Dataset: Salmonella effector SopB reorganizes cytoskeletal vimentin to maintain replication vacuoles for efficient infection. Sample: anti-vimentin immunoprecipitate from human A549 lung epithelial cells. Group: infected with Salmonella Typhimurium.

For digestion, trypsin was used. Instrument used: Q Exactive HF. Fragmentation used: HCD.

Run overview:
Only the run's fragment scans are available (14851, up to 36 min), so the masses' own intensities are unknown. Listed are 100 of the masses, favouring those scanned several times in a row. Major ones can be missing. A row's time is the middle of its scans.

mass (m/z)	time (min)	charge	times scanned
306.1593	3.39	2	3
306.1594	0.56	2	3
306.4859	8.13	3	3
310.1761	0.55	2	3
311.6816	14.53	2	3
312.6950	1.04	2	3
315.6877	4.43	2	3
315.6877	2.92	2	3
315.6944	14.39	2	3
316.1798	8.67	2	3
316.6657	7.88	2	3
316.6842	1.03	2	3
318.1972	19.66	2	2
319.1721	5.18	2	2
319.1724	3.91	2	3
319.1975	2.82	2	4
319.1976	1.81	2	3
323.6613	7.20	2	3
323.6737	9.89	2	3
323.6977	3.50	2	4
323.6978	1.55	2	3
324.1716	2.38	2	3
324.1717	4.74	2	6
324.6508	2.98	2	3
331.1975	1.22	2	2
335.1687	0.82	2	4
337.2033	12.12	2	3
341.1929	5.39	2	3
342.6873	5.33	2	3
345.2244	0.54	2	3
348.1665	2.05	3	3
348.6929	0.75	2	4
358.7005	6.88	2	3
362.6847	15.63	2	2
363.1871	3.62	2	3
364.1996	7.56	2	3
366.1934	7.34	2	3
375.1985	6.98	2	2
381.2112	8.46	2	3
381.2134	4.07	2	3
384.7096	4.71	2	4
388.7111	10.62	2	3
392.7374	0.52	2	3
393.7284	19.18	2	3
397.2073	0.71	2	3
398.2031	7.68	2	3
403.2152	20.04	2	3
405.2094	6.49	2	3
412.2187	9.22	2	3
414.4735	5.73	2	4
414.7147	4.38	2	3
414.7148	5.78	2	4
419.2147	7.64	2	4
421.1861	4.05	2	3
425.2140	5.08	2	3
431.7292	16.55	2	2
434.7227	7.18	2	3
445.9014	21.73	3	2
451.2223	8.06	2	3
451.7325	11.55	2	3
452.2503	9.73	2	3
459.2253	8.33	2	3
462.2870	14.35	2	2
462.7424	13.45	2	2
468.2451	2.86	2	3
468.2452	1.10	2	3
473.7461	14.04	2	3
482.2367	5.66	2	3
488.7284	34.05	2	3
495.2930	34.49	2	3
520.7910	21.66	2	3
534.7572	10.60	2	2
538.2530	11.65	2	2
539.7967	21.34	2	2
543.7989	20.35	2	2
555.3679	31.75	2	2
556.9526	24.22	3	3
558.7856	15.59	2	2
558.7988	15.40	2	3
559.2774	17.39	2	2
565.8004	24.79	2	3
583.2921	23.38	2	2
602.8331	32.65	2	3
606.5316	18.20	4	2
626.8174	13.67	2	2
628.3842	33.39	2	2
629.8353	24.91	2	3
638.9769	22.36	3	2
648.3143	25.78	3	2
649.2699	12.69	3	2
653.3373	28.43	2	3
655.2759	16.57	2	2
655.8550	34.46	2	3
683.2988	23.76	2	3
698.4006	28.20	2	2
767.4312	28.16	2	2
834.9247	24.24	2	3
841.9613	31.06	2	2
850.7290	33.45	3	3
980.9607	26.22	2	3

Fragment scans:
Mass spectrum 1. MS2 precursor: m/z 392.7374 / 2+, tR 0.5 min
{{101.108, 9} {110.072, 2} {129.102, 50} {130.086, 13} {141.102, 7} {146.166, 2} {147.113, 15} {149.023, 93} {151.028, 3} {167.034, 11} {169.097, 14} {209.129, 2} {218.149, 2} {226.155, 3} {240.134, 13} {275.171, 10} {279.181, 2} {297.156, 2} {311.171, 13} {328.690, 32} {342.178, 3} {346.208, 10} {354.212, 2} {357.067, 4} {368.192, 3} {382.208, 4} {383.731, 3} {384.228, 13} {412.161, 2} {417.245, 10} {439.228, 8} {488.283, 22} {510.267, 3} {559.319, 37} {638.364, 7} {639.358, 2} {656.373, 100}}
Assigned peaks: 101.11 (a1) | 129.10 (y1-H2O) | 130.09 (y1-NH3) | 141.10 (internal PA-CO) | 147.11 (y1) | 169.10 (internal PA) | 209.13 (y5²⁺) | 218.15 (y2) | 226.16 (b2) | 240.13 (internal PAA) | 275.17 (y3) | 279.18 (b3-H2O) | 311.17 (b8-NH3²⁺) | 328.69 (y8²⁺) | 346.21 (y4) | 382.21 (internal PAAAA) | 383.73 (precursor-H2O²⁺) | 384.23 (precursor-NH3²⁺) | 417.25 (y5) | 439.23 (internal PAAAAG) | 488.28 (y6) | 559.32 (y7) | 638.36 (b8) | 656.37 (y8)
Match: KPAAAAGAK, firm, 99%
Source protein: Histone H1.4 (H1-4, P10412)

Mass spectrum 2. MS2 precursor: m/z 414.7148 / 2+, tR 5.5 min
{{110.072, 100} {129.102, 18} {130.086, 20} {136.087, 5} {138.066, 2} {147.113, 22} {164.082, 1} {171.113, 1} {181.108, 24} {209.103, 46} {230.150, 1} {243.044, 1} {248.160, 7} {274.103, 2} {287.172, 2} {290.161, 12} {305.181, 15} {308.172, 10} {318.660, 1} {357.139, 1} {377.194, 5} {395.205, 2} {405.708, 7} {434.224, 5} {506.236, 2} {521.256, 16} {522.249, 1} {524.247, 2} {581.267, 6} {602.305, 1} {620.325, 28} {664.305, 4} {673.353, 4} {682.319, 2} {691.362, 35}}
Assigned peaks: 110.07 (immonium H) | 129.10 (y1-H2O) | 130.09 (y1-NH3) | 147.11 (y1) | 171.11 (internal AV) | 181.11 (a2) | 209.10 (b2) | 230.15 (y2-H2O) | 248.16 (y2) | 274.10 (internal SEG) | 287.17 (y3-H2O) | 290.16 (b3-H2O) | 305.18 (y3) | 308.17 (b3) | 377.19 (b4-H2O) | 395.21 (b4) | 405.71 (precursor-H2O²⁺) | 434.22 (y4) | 506.24 (b5-H2O) | 521.26 (y5) | 524.25 (b5) | 581.27 (b6) | 620.33 (y6) | 664.31 (b7-H2O) | 673.35 (y7-H2O) | 682.32 (b7) | 691.36 (y7)
Match: HAVSEGTK, firm, 99%
Source protein: Histone H2B type 3-B (H2BC26, Q8N257) (or a close relative)

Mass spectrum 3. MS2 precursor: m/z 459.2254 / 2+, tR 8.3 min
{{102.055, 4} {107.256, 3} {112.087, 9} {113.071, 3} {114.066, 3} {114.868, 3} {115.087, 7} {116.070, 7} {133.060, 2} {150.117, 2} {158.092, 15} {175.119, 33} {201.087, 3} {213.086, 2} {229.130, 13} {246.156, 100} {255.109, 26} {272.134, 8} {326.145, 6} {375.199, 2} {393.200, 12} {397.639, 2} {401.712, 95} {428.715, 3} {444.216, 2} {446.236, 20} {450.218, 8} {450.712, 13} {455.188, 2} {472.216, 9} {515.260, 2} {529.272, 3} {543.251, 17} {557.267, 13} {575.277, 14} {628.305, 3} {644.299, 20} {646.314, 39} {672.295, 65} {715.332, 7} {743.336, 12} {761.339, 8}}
Assigned peaks: 102.06 (immonium E) | 112.09 (immonium R-NH3) | 158.09 (y1-NH3) | 175.12 (y1) | 201.09 (internal AE) | 229.13 (y2-NH3) | 246.16 (y2) | 255.11 (b2-NH3) | 272.13 (b2) | 326.15 (b3-NH3) | 375.20 (y3) | 393.20 (y7-NH3²⁺) | 401.71 (y7²⁺) | 444.22 (a4) | 446.24 (y4) | 450.22 (precursor-H2O²⁺) | 450.71 (precursor-NH3²⁺) | 455.19 (b4-NH3) | 472.22 (b4) | 515.26 (a5) | 543.25 (b5) | 557.27 (y5-H2O) | 575.28 (y5) | 628.31 (y6-H2O) | 644.30 (a6) | 646.31 (y6) | 672.30 (b6) | 715.33 (a7) | 743.34 (b7)
Match: DRAEAEAR, firm, 99%
Source protein: Myosin-9 (MYH9, P35579) (or a close relative)

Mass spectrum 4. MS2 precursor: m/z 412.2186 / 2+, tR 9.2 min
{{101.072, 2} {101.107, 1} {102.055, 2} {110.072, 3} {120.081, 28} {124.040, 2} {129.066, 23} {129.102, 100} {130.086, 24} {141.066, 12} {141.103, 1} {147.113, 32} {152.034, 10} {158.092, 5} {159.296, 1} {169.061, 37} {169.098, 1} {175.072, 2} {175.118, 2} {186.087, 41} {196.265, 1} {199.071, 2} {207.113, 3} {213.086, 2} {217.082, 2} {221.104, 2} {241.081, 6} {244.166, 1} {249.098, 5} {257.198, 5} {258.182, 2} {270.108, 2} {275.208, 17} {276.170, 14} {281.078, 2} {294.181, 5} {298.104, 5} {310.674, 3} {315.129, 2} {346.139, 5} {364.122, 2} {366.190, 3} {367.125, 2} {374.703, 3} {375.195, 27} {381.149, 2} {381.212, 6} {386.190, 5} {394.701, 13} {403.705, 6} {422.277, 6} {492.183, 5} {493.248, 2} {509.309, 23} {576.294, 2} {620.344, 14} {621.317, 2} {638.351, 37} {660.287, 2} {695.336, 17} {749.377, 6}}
Assigned peaks: 101.07 (immonium Q) | 101.11 (immonium K) | 102.06 (immonium E) | 120.08 (immonium F) | 129.10 (y1-H2O) | 130.09 (y1-NH3) | 147.11 (y1) | 158.09 (a2) | 169.06 (b2-NH3) | 186.09 (b2) | 199.07 (internal ES-H2O) | 217.08 (internal ES) | 257.20 (y2-H2O) | 258.18 (y2-NH3) | 275.21 (y2) | 276.17 (internal FK) | 298.10 (b3-NH3) | 310.67 (y5-H2O²⁺) | 315.13 (b3) | 374.70 (y6-H2O²⁺) | 375.20 (y6-NH3²⁺) | 403.71 (precursor-NH3²⁺) | 422.28 (y3) | 509.31 (y4) | 620.34 (y5-H2O) | 638.35 (y5) | 749.38 (y6-NH3)
Match: GQESFKK, firm, 99%
Source protein: Nucleophosmin (NPM1, P06748)

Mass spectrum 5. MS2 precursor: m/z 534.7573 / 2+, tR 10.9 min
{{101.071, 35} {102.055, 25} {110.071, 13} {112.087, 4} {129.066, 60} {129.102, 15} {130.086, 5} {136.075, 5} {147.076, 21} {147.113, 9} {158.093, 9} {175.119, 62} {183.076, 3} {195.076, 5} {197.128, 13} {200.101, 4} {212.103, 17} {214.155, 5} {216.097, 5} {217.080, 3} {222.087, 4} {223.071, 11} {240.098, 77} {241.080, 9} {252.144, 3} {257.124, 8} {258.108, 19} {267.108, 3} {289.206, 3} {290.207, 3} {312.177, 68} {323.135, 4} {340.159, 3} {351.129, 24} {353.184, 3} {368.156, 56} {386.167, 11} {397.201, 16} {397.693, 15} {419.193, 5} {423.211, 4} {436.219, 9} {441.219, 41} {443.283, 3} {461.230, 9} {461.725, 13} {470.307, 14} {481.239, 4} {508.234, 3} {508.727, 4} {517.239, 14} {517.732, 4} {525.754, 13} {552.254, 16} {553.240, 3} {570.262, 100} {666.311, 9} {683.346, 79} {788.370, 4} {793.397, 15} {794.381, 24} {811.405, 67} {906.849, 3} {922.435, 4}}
Assigned peaks: 101.07 (immonium Q) | 102.06 (a1) | 110.07 (immonium H) | 112.09 (immonium R-NH3) | 158.09 (y1-NH3) | 175.12 (y1) | 240.10 (b2-H2O) | 241.08 (b2-NH3) | 257.12 (internal QQ) | 258.11 (b2) | 267.11 (internal EH) | 312.18 (y2) | 368.16 (b3-H2O) | 386.17 (b3) | 397.20 (y6-H2O²⁺) | 397.69 (y6-NH3²⁺) | 423.21 (y3-H2O) | 441.22 (y3) | 461.23 (y7-H2O²⁺) | 461.73 (y7-NH3²⁺) | 481.24 (b4-H2O) | 525.75 (precursor-H2O²⁺) | 552.25 (y4-H2O) | 553.24 (y4-NH3) | 570.26 (y4) | 683.35 (y5) | 793.40 (y6-H2O) | 794.38 (y6-NH3) | 811.41 (y6) | 922.44 (y7-NH3)
Match: EQQIEEHR, firm, 99%
Source protein: Drebrin (DBN1, Q16643)

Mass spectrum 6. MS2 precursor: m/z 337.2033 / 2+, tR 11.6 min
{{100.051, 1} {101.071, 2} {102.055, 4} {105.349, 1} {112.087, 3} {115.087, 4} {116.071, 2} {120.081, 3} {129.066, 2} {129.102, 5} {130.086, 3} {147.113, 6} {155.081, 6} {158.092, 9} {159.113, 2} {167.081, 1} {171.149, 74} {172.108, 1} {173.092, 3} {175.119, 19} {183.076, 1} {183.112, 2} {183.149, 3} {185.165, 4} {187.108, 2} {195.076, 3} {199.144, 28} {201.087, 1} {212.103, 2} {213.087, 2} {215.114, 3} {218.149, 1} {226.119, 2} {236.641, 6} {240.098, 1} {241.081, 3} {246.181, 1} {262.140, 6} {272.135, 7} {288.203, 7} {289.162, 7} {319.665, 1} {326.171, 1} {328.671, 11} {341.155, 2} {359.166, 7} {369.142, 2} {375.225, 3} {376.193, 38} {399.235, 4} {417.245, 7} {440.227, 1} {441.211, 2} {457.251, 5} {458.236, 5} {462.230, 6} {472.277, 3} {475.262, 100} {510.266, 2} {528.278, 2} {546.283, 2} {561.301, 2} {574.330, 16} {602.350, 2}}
Assigned peaks: 112.09 (immonium R-NH3) | 158.09 (y1-NH3) | 159.11 (internal VS-CO) | 171.15 (a2) | 175.12 (y1) | 187.11 (internal VS) | 199.14 (b2) | 215.11 (y2-NH3) | 272.14 (y3-NH3) | 289.16 (y3) | 359.17 (y4-NH3) | 376.19 (y4) | 457.25 (y5-H2O) | 458.24 (y5-NH3) | 475.26 (y5) | 574.33 (y6)
Match: VVVSGGR, firm, 99%
Source protein: Electron transfer flavoprotein subunit alpha, mitochondrial (ETFA, P13804)

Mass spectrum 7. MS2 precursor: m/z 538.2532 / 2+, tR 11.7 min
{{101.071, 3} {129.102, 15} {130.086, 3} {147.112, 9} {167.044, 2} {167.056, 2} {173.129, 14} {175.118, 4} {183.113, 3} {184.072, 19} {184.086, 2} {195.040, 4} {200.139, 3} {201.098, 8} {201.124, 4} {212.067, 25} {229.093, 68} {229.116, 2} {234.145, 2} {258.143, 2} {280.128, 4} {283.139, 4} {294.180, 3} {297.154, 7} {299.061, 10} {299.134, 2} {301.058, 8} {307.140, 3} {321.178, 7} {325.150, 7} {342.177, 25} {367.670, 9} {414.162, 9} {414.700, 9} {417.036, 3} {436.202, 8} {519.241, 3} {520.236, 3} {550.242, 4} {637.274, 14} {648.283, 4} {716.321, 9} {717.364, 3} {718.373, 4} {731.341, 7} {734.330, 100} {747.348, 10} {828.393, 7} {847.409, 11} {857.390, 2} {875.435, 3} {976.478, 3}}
Assigned peaks: 129.10 (y1-H2O) | 130.09 (y1-NH3) | 147.11 (y1) | 201.10 (a2) | 212.07 (b2-NH3) | 229.09 (b2) | 234.15 (y2) | 299.13 (internal PSN) | 321.18 (y3) | 325.15 (b3-NH3) | 342.18 (b3) | 367.67 (y7²⁺) | 414.16 (internal PSND) | 436.20 (y4) | 550.24 (y5) | 637.27 (y6) | 716.32 (y7-H2O) | 734.33 (y7) | 847.41 (y8)
Match: NNLPSNDSSK, firm, 99%
Source protein: Nucleolar transcription factor 1 (UBTF, P17480)

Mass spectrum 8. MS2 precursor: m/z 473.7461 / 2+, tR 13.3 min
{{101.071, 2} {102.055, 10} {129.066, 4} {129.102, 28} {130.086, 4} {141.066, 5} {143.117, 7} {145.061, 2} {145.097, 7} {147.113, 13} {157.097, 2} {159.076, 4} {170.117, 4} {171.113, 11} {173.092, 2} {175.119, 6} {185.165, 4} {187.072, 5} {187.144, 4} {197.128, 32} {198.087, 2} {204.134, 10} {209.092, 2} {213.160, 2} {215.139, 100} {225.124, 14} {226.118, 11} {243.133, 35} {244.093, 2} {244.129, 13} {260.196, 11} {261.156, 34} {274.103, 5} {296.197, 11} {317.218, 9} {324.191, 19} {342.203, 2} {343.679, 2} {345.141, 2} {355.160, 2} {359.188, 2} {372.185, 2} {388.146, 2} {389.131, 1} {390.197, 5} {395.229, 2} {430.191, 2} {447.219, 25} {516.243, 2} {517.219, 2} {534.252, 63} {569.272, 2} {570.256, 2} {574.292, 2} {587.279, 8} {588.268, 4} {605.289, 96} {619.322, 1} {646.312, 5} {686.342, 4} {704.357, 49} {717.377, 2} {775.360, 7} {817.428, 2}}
Assigned peaks: 102.06 (a1) | 129.10 (y1-H2O) | 130.09 (y1-NH3) | 141.07 (internal AS-H2O) | 143.12 (internal VA-CO) | 145.06 (internal SG) | 147.11 (y1) | 159.08 (internal AS) | 171.11 (internal VA) | 185.17 (internal LV-CO) | 187.07 (internal GE) | 213.16 (internal LV) | 215.14 (a2) | 225.12 (b2-H2O) | 243.13 (b2) | 244.09 (internal EN) | 244.13 (y2-NH3) | 261.16 (y2) | 274.10 (internal SGE) | 324.19 (b3-H2O) | 342.20 (b3) | 343.68 (y7-H2O²⁺) | 345.14 (internal ASGE) | 372.19 (y3-H2O) | 388.15 (internal SGEN) | 390.20 (y3) | 395.23 (b4-H2O) | 430.19 (y4-NH3) | 447.22 (y4) | 516.24 (y5-H2O) | 534.25 (y5) | 587.28 (y6-H2O) | 588.27 (y6-NH3) | 605.29 (y6) | 686.34 (b7) | 704.36 (y7)
Match: ELVASGENK, firm, 99%
Source protein: Glutaminase kidney isoform, mitochondrial (GLS, O94925)

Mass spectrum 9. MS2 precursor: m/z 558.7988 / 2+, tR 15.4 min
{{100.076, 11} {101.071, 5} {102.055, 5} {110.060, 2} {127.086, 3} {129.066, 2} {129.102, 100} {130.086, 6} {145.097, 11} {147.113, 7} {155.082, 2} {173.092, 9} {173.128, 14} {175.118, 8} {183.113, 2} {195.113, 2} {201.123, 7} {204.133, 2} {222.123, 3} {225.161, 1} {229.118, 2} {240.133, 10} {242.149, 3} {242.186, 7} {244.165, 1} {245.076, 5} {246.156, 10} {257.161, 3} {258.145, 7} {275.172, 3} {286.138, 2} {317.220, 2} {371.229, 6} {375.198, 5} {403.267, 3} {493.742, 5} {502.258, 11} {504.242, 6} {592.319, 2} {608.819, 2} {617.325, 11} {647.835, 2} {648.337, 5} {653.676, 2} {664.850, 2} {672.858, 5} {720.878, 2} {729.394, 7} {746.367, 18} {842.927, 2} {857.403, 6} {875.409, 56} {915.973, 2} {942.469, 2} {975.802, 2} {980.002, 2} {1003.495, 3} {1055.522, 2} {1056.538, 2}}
Assigned peaks: 102.06 (immonium E) | 175.12 (y1) | 225.16 (b2-NH3) | 242.19 (b2) | 246.16 (y2) | 371.23 (b3) | 375.20 (y3) | 493.74 (y8-NH3²⁺) | 502.26 (y8²⁺) | 504.24 (y4) | 617.33 (y5) | 746.37 (y6) | 857.40 (y7-H2O) | 875.41 (y7) | 942.47 (b8) | 1003.50 (y8)
Match: LKEELEEAR, firm, 99%
Source protein: Eukaryotic translation initiation factor 4 gamma 1 (EIF4G1, Q04637)

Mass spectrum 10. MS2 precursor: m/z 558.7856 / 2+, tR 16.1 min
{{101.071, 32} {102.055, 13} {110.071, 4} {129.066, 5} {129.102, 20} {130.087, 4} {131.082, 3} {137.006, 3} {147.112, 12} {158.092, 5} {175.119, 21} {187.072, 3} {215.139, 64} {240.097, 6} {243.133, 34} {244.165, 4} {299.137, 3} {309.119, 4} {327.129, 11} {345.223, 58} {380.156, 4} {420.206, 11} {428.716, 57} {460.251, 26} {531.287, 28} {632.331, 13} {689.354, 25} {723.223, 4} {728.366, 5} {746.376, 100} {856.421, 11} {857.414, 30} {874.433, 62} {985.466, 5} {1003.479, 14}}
Assigned peaks: 101.07 (immonium Q) | 102.06 (immonium E) | 158.09 (y1-NH3) | 175.12 (y1) | 187.07 (internal AD) | 215.14 (a2) | 243.13 (b2) | 345.22 (y3) | 428.72 (y9-H2O²⁺) | 460.25 (y4) | 531.29 (y5) | 632.33 (y6) | 689.35 (y7) | 728.37 (y8-H2O) | 746.38 (y8) | 856.42 (y9-H2O) | 857.41 (y9-NH3) | 874.43 (y9) | 985.47 (y10-H2O) | 1003.48 (y10)
Match: LEQGGTADGLR, firm, 99%
Source protein: U4/U6.U5 tri-snRNP-associated protein 1 (SART1, O43290)

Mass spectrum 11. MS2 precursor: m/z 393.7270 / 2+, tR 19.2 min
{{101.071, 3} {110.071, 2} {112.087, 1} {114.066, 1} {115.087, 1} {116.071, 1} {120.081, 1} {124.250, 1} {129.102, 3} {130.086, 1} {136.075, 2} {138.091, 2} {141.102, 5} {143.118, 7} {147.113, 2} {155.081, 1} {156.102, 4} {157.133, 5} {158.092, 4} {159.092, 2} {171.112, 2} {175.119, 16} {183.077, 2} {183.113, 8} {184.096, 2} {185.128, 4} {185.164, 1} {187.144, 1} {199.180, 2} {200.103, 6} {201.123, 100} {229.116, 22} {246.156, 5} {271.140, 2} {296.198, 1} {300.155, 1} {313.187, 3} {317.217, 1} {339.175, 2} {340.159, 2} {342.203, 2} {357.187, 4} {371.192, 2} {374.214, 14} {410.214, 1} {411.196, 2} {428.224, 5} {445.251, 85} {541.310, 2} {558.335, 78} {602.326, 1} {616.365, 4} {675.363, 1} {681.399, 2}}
Assigned peaks: 101.07 (immonium Q) | 112.09 (immonium R-NH3) | 157.13 (internal IA-CO) | 158.09 (y1-NH3) | 175.12 (y1) | 185.13 (internal IA) | 200.10 (internal AQ) | 201.12 (a2) | 229.12 (b2) | 246.16 (y2) | 271.14 (internal AQA) | 313.19 (internal IAQ) | 342.20 (b3) | 357.19 (y3-NH3) | 374.21 (y3) | 428.22 (y4-NH3) | 445.25 (y4) | 541.31 (y5-NH3) | 558.34 (y5)
Match: DLIAQAR, good, 90%; DLLAQAR, speculative, 5%
The sequence fits with Ile and with Leu.
Source protein: Nucleolar RNA helicase 2 (DDX21, Q9NR30) (or a close relative)

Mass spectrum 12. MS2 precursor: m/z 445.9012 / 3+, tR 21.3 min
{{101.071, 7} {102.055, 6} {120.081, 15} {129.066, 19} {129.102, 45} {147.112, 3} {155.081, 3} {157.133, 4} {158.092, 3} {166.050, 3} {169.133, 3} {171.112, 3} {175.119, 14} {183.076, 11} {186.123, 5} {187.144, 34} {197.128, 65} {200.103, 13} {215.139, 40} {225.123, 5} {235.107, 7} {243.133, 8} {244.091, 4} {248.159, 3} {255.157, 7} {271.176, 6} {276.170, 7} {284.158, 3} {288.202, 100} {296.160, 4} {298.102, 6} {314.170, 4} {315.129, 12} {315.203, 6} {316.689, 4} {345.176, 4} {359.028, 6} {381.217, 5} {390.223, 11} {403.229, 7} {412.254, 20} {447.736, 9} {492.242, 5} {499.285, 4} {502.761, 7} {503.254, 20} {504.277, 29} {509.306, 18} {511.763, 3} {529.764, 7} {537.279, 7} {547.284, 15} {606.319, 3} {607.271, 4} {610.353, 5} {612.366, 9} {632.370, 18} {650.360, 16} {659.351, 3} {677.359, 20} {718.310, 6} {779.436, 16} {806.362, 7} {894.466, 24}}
Assigned peaks: 101.07 (immonium Q) | 102.06 (a1) | 120.08 (immonium F) | 158.09 (y1-NH3) | 175.12 (y1) | 200.10 (internal AQ) | 215.14 (a2) | 225.12 (b2-H2O) | 243.13 (b2) | 244.09 (internal QD) | 271.18 (y2-NH3) | 276.17 (internal FK) | 288.20 (y2) | 296.16 (b3-H2O) | 314.17 (b3) | 315.13 (internal AQD) | 316.69 (y5²⁺) | 345.18 (internal KTD) | 381.22 (y6-H2O²⁺) | 390.22 (y6²⁺) | 403.23 (y3) | 447.74 (y7²⁺) | 492.24 (internal DFKT) | 502.76 (y8-H2O²⁺) | 503.25 (y8-NH3²⁺) | 504.28 (y4) | 511.76 (y8²⁺) | 547.28 (y9²⁺) | 632.37 (y5) | 779.44 (y6) | 894.47 (y7)
Match: EIAQDFKTDLR, firm, 99%
Source protein: Histone H3.1 (H3C1, P68431) (or a close relative)
Probably co-isolated: GKLEAIITPPPAK (3+, m/z 445.61): 147.11 (y1) | 186.12 (b2) | 315.20 (y3) | 412.25 (y4) | 499.29 (b5) | 509.31 (y5) | 610.35 (y6) | 612.37 (b6)

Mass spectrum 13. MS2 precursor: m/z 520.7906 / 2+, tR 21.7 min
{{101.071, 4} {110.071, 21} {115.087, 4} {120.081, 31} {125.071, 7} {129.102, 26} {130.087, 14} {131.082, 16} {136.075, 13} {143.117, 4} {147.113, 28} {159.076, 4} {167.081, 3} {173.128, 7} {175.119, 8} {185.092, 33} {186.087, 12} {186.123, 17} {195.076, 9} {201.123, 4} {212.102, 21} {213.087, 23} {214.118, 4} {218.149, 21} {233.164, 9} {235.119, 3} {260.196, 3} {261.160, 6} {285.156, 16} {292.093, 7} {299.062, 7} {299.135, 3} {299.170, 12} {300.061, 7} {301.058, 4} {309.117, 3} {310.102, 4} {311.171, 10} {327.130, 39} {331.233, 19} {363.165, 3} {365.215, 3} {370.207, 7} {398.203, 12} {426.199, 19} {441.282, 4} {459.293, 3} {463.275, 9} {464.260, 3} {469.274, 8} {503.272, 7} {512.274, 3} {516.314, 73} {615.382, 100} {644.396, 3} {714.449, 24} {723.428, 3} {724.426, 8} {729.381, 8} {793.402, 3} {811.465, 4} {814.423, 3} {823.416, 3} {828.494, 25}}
Assigned peaks: 101.07 (immonium Q) | 129.10 (y1-H2O) | 130.09 (y1-NH3) | 147.11 (y1) | 185.09 (a2) | 186.09 (internal GQ) | 186.12 (internal NV-CO) | 195.08 (b2-H2O) | 201.12 (y2-NH3) | 212.10 (internal PN) | 213.09 (b2) | 214.12 (internal NV) | 218.15 (y2) | 285.16 (internal VGQ) | 299.14 (a3) | 299.17 (internal GQL) | 309.12 (b3-H2O) | 310.10 (b3-NH3) | 311.17 (internal PNV) | 327.13 (b3) | 331.23 (y3) | 370.21 (internal NVVG) | 398.20 (a4) | 426.20 (b4) | 441.28 (y4-H2O) | 459.29 (y4) | 463.28 (y9²⁺) | 512.27 (precursor-NH3²⁺) | 516.31 (y5) | 615.38 (y6) | 714.45 (y7) | 811.47 (y8-NH3) | 828.49 (y8)
Match: DPNVVGQLAK, firm, 99%
Source protein: Succinate--CoA ligase [GDP-forming] subunit beta, mitochondrial (SUCLG2, Q96I99)

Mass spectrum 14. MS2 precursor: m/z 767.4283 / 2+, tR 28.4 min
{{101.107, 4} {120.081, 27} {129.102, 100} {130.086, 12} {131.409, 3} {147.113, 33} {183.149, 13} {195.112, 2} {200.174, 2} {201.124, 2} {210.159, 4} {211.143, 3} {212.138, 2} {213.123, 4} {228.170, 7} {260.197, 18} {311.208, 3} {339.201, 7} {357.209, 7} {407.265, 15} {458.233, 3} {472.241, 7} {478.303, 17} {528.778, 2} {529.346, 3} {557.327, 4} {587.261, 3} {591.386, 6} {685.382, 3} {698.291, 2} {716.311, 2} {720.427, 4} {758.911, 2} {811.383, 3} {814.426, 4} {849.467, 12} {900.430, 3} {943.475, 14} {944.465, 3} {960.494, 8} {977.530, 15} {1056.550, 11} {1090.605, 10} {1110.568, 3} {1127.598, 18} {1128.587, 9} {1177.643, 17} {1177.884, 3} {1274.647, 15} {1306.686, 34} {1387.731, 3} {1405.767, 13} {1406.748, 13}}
Assigned peaks: 101.11 (a1) | 120.08 (immonium F) | 129.10 (y1-H2O) | 130.09 (y1-NH3) | 147.11 (y1) | 200.17 (a2) | 201.12 (internal SL) | 210.16 (b2-H2O) | 211.14 (b2-NH3) | 228.17 (b2) | 260.20 (y2) | 339.20 (b3-H2O) | 357.21 (b3) | 407.27 (y3) | 472.24 (b8²⁺) | 478.30 (y4) | 528.78 (b9²⁺) | 557.33 (b5) | 591.39 (y5) | 685.38 (b6) | 720.43 (y6) | 758.91 (precursor-NH3²⁺) | 814.43 (b7) | 849.47 (y7) | 943.48 (b8) | 960.49 (y8-NH3) | 977.53 (y8) | 1056.55 (b9) | 1090.61 (y9) | 1110.57 (b10-NH3) | 1127.60 (b10) | 1177.64 (y10) | 1274.65 (b11) | 1306.69 (y11) | 1387.73 (b12) | 1405.77 (y12)
Match: KVESLQEEIAFLK, firm, 99%
Source protein: Vimentin (VIM, P08670)

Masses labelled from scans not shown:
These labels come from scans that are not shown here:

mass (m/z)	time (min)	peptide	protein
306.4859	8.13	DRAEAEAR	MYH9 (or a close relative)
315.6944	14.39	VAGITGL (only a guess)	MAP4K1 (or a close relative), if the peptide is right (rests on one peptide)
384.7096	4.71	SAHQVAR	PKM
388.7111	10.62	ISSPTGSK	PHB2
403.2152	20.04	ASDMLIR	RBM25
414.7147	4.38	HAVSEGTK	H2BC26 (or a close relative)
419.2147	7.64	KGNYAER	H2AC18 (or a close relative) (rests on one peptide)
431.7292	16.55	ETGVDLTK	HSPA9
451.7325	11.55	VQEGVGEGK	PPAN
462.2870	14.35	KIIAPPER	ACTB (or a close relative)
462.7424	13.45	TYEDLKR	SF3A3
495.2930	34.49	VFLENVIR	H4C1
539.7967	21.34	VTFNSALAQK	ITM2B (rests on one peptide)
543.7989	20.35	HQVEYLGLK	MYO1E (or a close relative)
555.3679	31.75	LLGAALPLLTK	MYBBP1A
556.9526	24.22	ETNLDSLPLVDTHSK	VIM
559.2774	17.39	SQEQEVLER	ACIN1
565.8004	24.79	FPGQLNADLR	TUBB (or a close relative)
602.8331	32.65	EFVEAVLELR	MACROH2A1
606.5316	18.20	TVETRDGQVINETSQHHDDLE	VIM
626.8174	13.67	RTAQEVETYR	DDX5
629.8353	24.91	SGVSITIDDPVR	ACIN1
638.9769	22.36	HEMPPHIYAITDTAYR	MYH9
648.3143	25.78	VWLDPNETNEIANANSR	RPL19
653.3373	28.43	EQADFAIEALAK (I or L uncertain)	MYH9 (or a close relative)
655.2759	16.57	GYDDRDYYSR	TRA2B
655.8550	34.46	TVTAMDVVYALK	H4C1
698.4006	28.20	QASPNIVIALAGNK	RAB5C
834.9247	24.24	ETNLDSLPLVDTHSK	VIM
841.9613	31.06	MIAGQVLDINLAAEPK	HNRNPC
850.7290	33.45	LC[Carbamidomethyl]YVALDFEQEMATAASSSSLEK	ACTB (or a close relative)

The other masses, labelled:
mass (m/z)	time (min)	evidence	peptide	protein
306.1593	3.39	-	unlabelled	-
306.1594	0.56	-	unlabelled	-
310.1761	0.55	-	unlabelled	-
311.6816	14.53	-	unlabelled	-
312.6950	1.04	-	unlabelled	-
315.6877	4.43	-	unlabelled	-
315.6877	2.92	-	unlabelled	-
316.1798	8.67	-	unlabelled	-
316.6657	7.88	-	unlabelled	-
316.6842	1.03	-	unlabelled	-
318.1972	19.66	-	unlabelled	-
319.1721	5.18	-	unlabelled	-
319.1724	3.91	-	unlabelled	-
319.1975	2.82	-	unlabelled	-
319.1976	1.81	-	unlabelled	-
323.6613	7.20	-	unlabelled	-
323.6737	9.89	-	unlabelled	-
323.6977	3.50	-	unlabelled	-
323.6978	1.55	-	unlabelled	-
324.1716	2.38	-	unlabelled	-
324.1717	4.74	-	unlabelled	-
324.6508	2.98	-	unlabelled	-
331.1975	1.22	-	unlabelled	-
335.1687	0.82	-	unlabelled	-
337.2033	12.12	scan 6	VVVSGGR	ETFA
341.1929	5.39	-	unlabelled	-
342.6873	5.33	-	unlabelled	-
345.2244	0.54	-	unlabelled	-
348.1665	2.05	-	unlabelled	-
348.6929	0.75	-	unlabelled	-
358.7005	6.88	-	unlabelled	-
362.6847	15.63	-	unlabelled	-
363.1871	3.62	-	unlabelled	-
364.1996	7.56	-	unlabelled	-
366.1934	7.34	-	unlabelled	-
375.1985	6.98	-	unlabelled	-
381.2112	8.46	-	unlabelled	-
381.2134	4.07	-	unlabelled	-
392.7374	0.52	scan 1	KPAAAAGAK	H1-4
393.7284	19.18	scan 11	DLIAQAR	DDX21 (or a close relative)
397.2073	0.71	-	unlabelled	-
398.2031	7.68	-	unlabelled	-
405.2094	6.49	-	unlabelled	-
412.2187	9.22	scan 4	GQESFKK	NPM1
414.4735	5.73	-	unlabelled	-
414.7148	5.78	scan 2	HAVSEGTK	H2BC26 (or a close relative)
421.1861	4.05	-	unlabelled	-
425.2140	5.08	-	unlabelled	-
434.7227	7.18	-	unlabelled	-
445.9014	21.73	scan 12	EIAQDFKTDLR	H3C1 (or a close relative)
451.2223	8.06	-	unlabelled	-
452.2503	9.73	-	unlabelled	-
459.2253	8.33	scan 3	DRAEAEAR	MYH9 (or a close relative)
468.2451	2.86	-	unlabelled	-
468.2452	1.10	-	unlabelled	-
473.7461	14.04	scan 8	ELVASGENK	GLS
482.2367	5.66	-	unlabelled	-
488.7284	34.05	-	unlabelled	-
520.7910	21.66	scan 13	DPNVVGQLAK	SUCLG2
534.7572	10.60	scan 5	EQQIEEHR	DBN1
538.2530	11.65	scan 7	NNLPSNDSSK	UBTF
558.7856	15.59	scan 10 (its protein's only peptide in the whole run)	LEQGGTADGLR	SART1 (rests on one peptide)
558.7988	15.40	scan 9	LKEELEEAR	EIF4G1
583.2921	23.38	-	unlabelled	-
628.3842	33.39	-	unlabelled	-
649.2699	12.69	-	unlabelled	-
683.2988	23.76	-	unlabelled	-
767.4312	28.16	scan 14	KVESLQEEIAFLK	VIM
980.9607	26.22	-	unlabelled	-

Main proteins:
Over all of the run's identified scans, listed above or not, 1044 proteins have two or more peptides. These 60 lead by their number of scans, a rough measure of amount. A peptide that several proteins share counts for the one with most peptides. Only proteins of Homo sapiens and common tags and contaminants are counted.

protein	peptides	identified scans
Myosin-9 (MYH9, P35579)	162	265
Plectin (PLEC, Q15149)	199	228
Filamin-A (FLNA, P21333)	90	128
Vimentin (VIM, P08670)	53	110
Actin, cytoplasmic 1 (ACTB, P60709)	37	83
Spectrin alpha chain, non-erythrocytic 1 (SPTAN1, Q13813)	66	68
Neuroblast differentiation-associated protein AHNAK (AHNAK, Q09666)	61	63
Spectrin beta chain, non-erythrocytic 1 (SPTBN1, Q01082)	53	60
DNA-dependent protein kinase catalytic subunit (PRKDC, P78527)	55	57
Prelamin-A/C (LMNA, P02545)	41	55
Stress-70 protein, mitochondrial (HSPA9, P38646)	38	53
Heterogeneous nuclear ribonucleoprotein U (HNRNPU, Q00839)	25	50
Clathrin heavy chain 1 (CLTC, Q00610)	42	49
Leucine-rich PPR motif-containing protein, mitochondrial (LRPPRC, P42704)	40	48
Keratin, type II cytoskeletal 8 (KRT8, P05787)	36	47
Cytoplasmic dynein 1 heavy chain 1 (DYNC1H1, Q14204)	41	42
Myosin-10 (MYH10, P35580)	37	41
Fatty acid synthase (FASN, P49327)	39	40
Alpha-actinin-4 (ACTN4, O43707)	32	40
Tropomyosin alpha-1 chain (TPM1, P09493)	26	40
Pyruvate kinase PKM (PKM, P14618)	26	40
Keratin, type I cytoskeletal 18 (KRT18, P05783)	27	38
Protein-glutamine gamma-glutamyltransferase 2 (TGM2, P21980)	28	37
Glucose-6-phosphate 1-dehydrogenase (G6PD, P11413)	27	37
Filamin-B (FLNB, O75369)	32	35
Heterogeneous nuclear ribonucleoprotein M (HNRNPM, P52272)	32	35
Unconventional myosin-Ic (MYO1C, O00159)	32	35
Heat shock cognate 71 kDa protein (HSPA8, P11142)	27	34
Pre-mRNA-processing-splicing factor 8 (PRPF8, Q6P2Q9)	30	33
ATP-dependent RNA helicase A (DHX9, Q08211)	27	33
ATP-citrate synthase (ACLY, P53396)	27	33
Glyceraldehyde-3-phosphate dehydrogenase (GAPDH, P04406)	20	33
Nucleophosmin (NPM1, P06748)	16	33
MICOS complex subunit MIC60 (IMMT, Q16891)	26	31
Tubulin beta chain (TUBB, P07437)	18	31
Nuclear mitotic apparatus protein 1 (NUMA1, Q14980)	29	30
Probable ATP-dependent RNA helicase DDX17 (DDX17, Q92841)	25	30
Annexin A1 (ANXA1, P04083)	24	30
Heterogeneous nuclear ribonucleoprotein K (HNRNPK, P61978)	21	30
Histone H4 (H4C1, P62805)	9	30
Matrin-3 (MATR3, P43243)	24	29
Cytoskeleton-associated protein 4 (CKAP4, Q07065)	25	28
Annexin A2 (ANXA2, P07355)	21	28
Ribosome-binding protein 1 (RRBP1, Q9P2E9)	20	28
Large ribosomal subunit protein uL3 (RPL3, P39023)	19	27
Histone H2B type 3-B (H2BC26, Q8N257) (or a close relative)	10	27
Ras GTPase-activating-like protein IQGAP1 (IQGAP1, P46940)	26	26
Heat shock protein HSP 90-beta (HSP90AB1, P08238)	22	26
Splicing factor, proline- and glutamine-rich (SFPQ, P23246)	22	26
T-complex protein 1 subunit theta (CCT8, P50990)	22	26
Heterogeneous nuclear ribonucleoproteins A2/B1 (HNRNPA2B1, P22626)	19	26
Elongation factor Tu, mitochondrial (TUFM, P49411)	18	26
Ribosomal L1 domain-containing protein 1 (RSL1D1, O76021)	22	24
Nucleolar RNA helicase 2 (DDX21, Q9NR30)	18	24
Aldehyde dehydrogenase 1A1 (ALDH1A1, P00352)	16	24
T-complex protein 1 subunit beta (CCT2, P78371)	22	23
Myb-binding protein 1A (MYBBP1A, Q9BQG0)	21	23
Non-POU domain-containing octamer-binding protein (NONO, Q15233)	20	23
Endoplasmin (HSP90B1, P14625)	19	23
Nucleolar protein 56 (NOP56, O00567)	17	23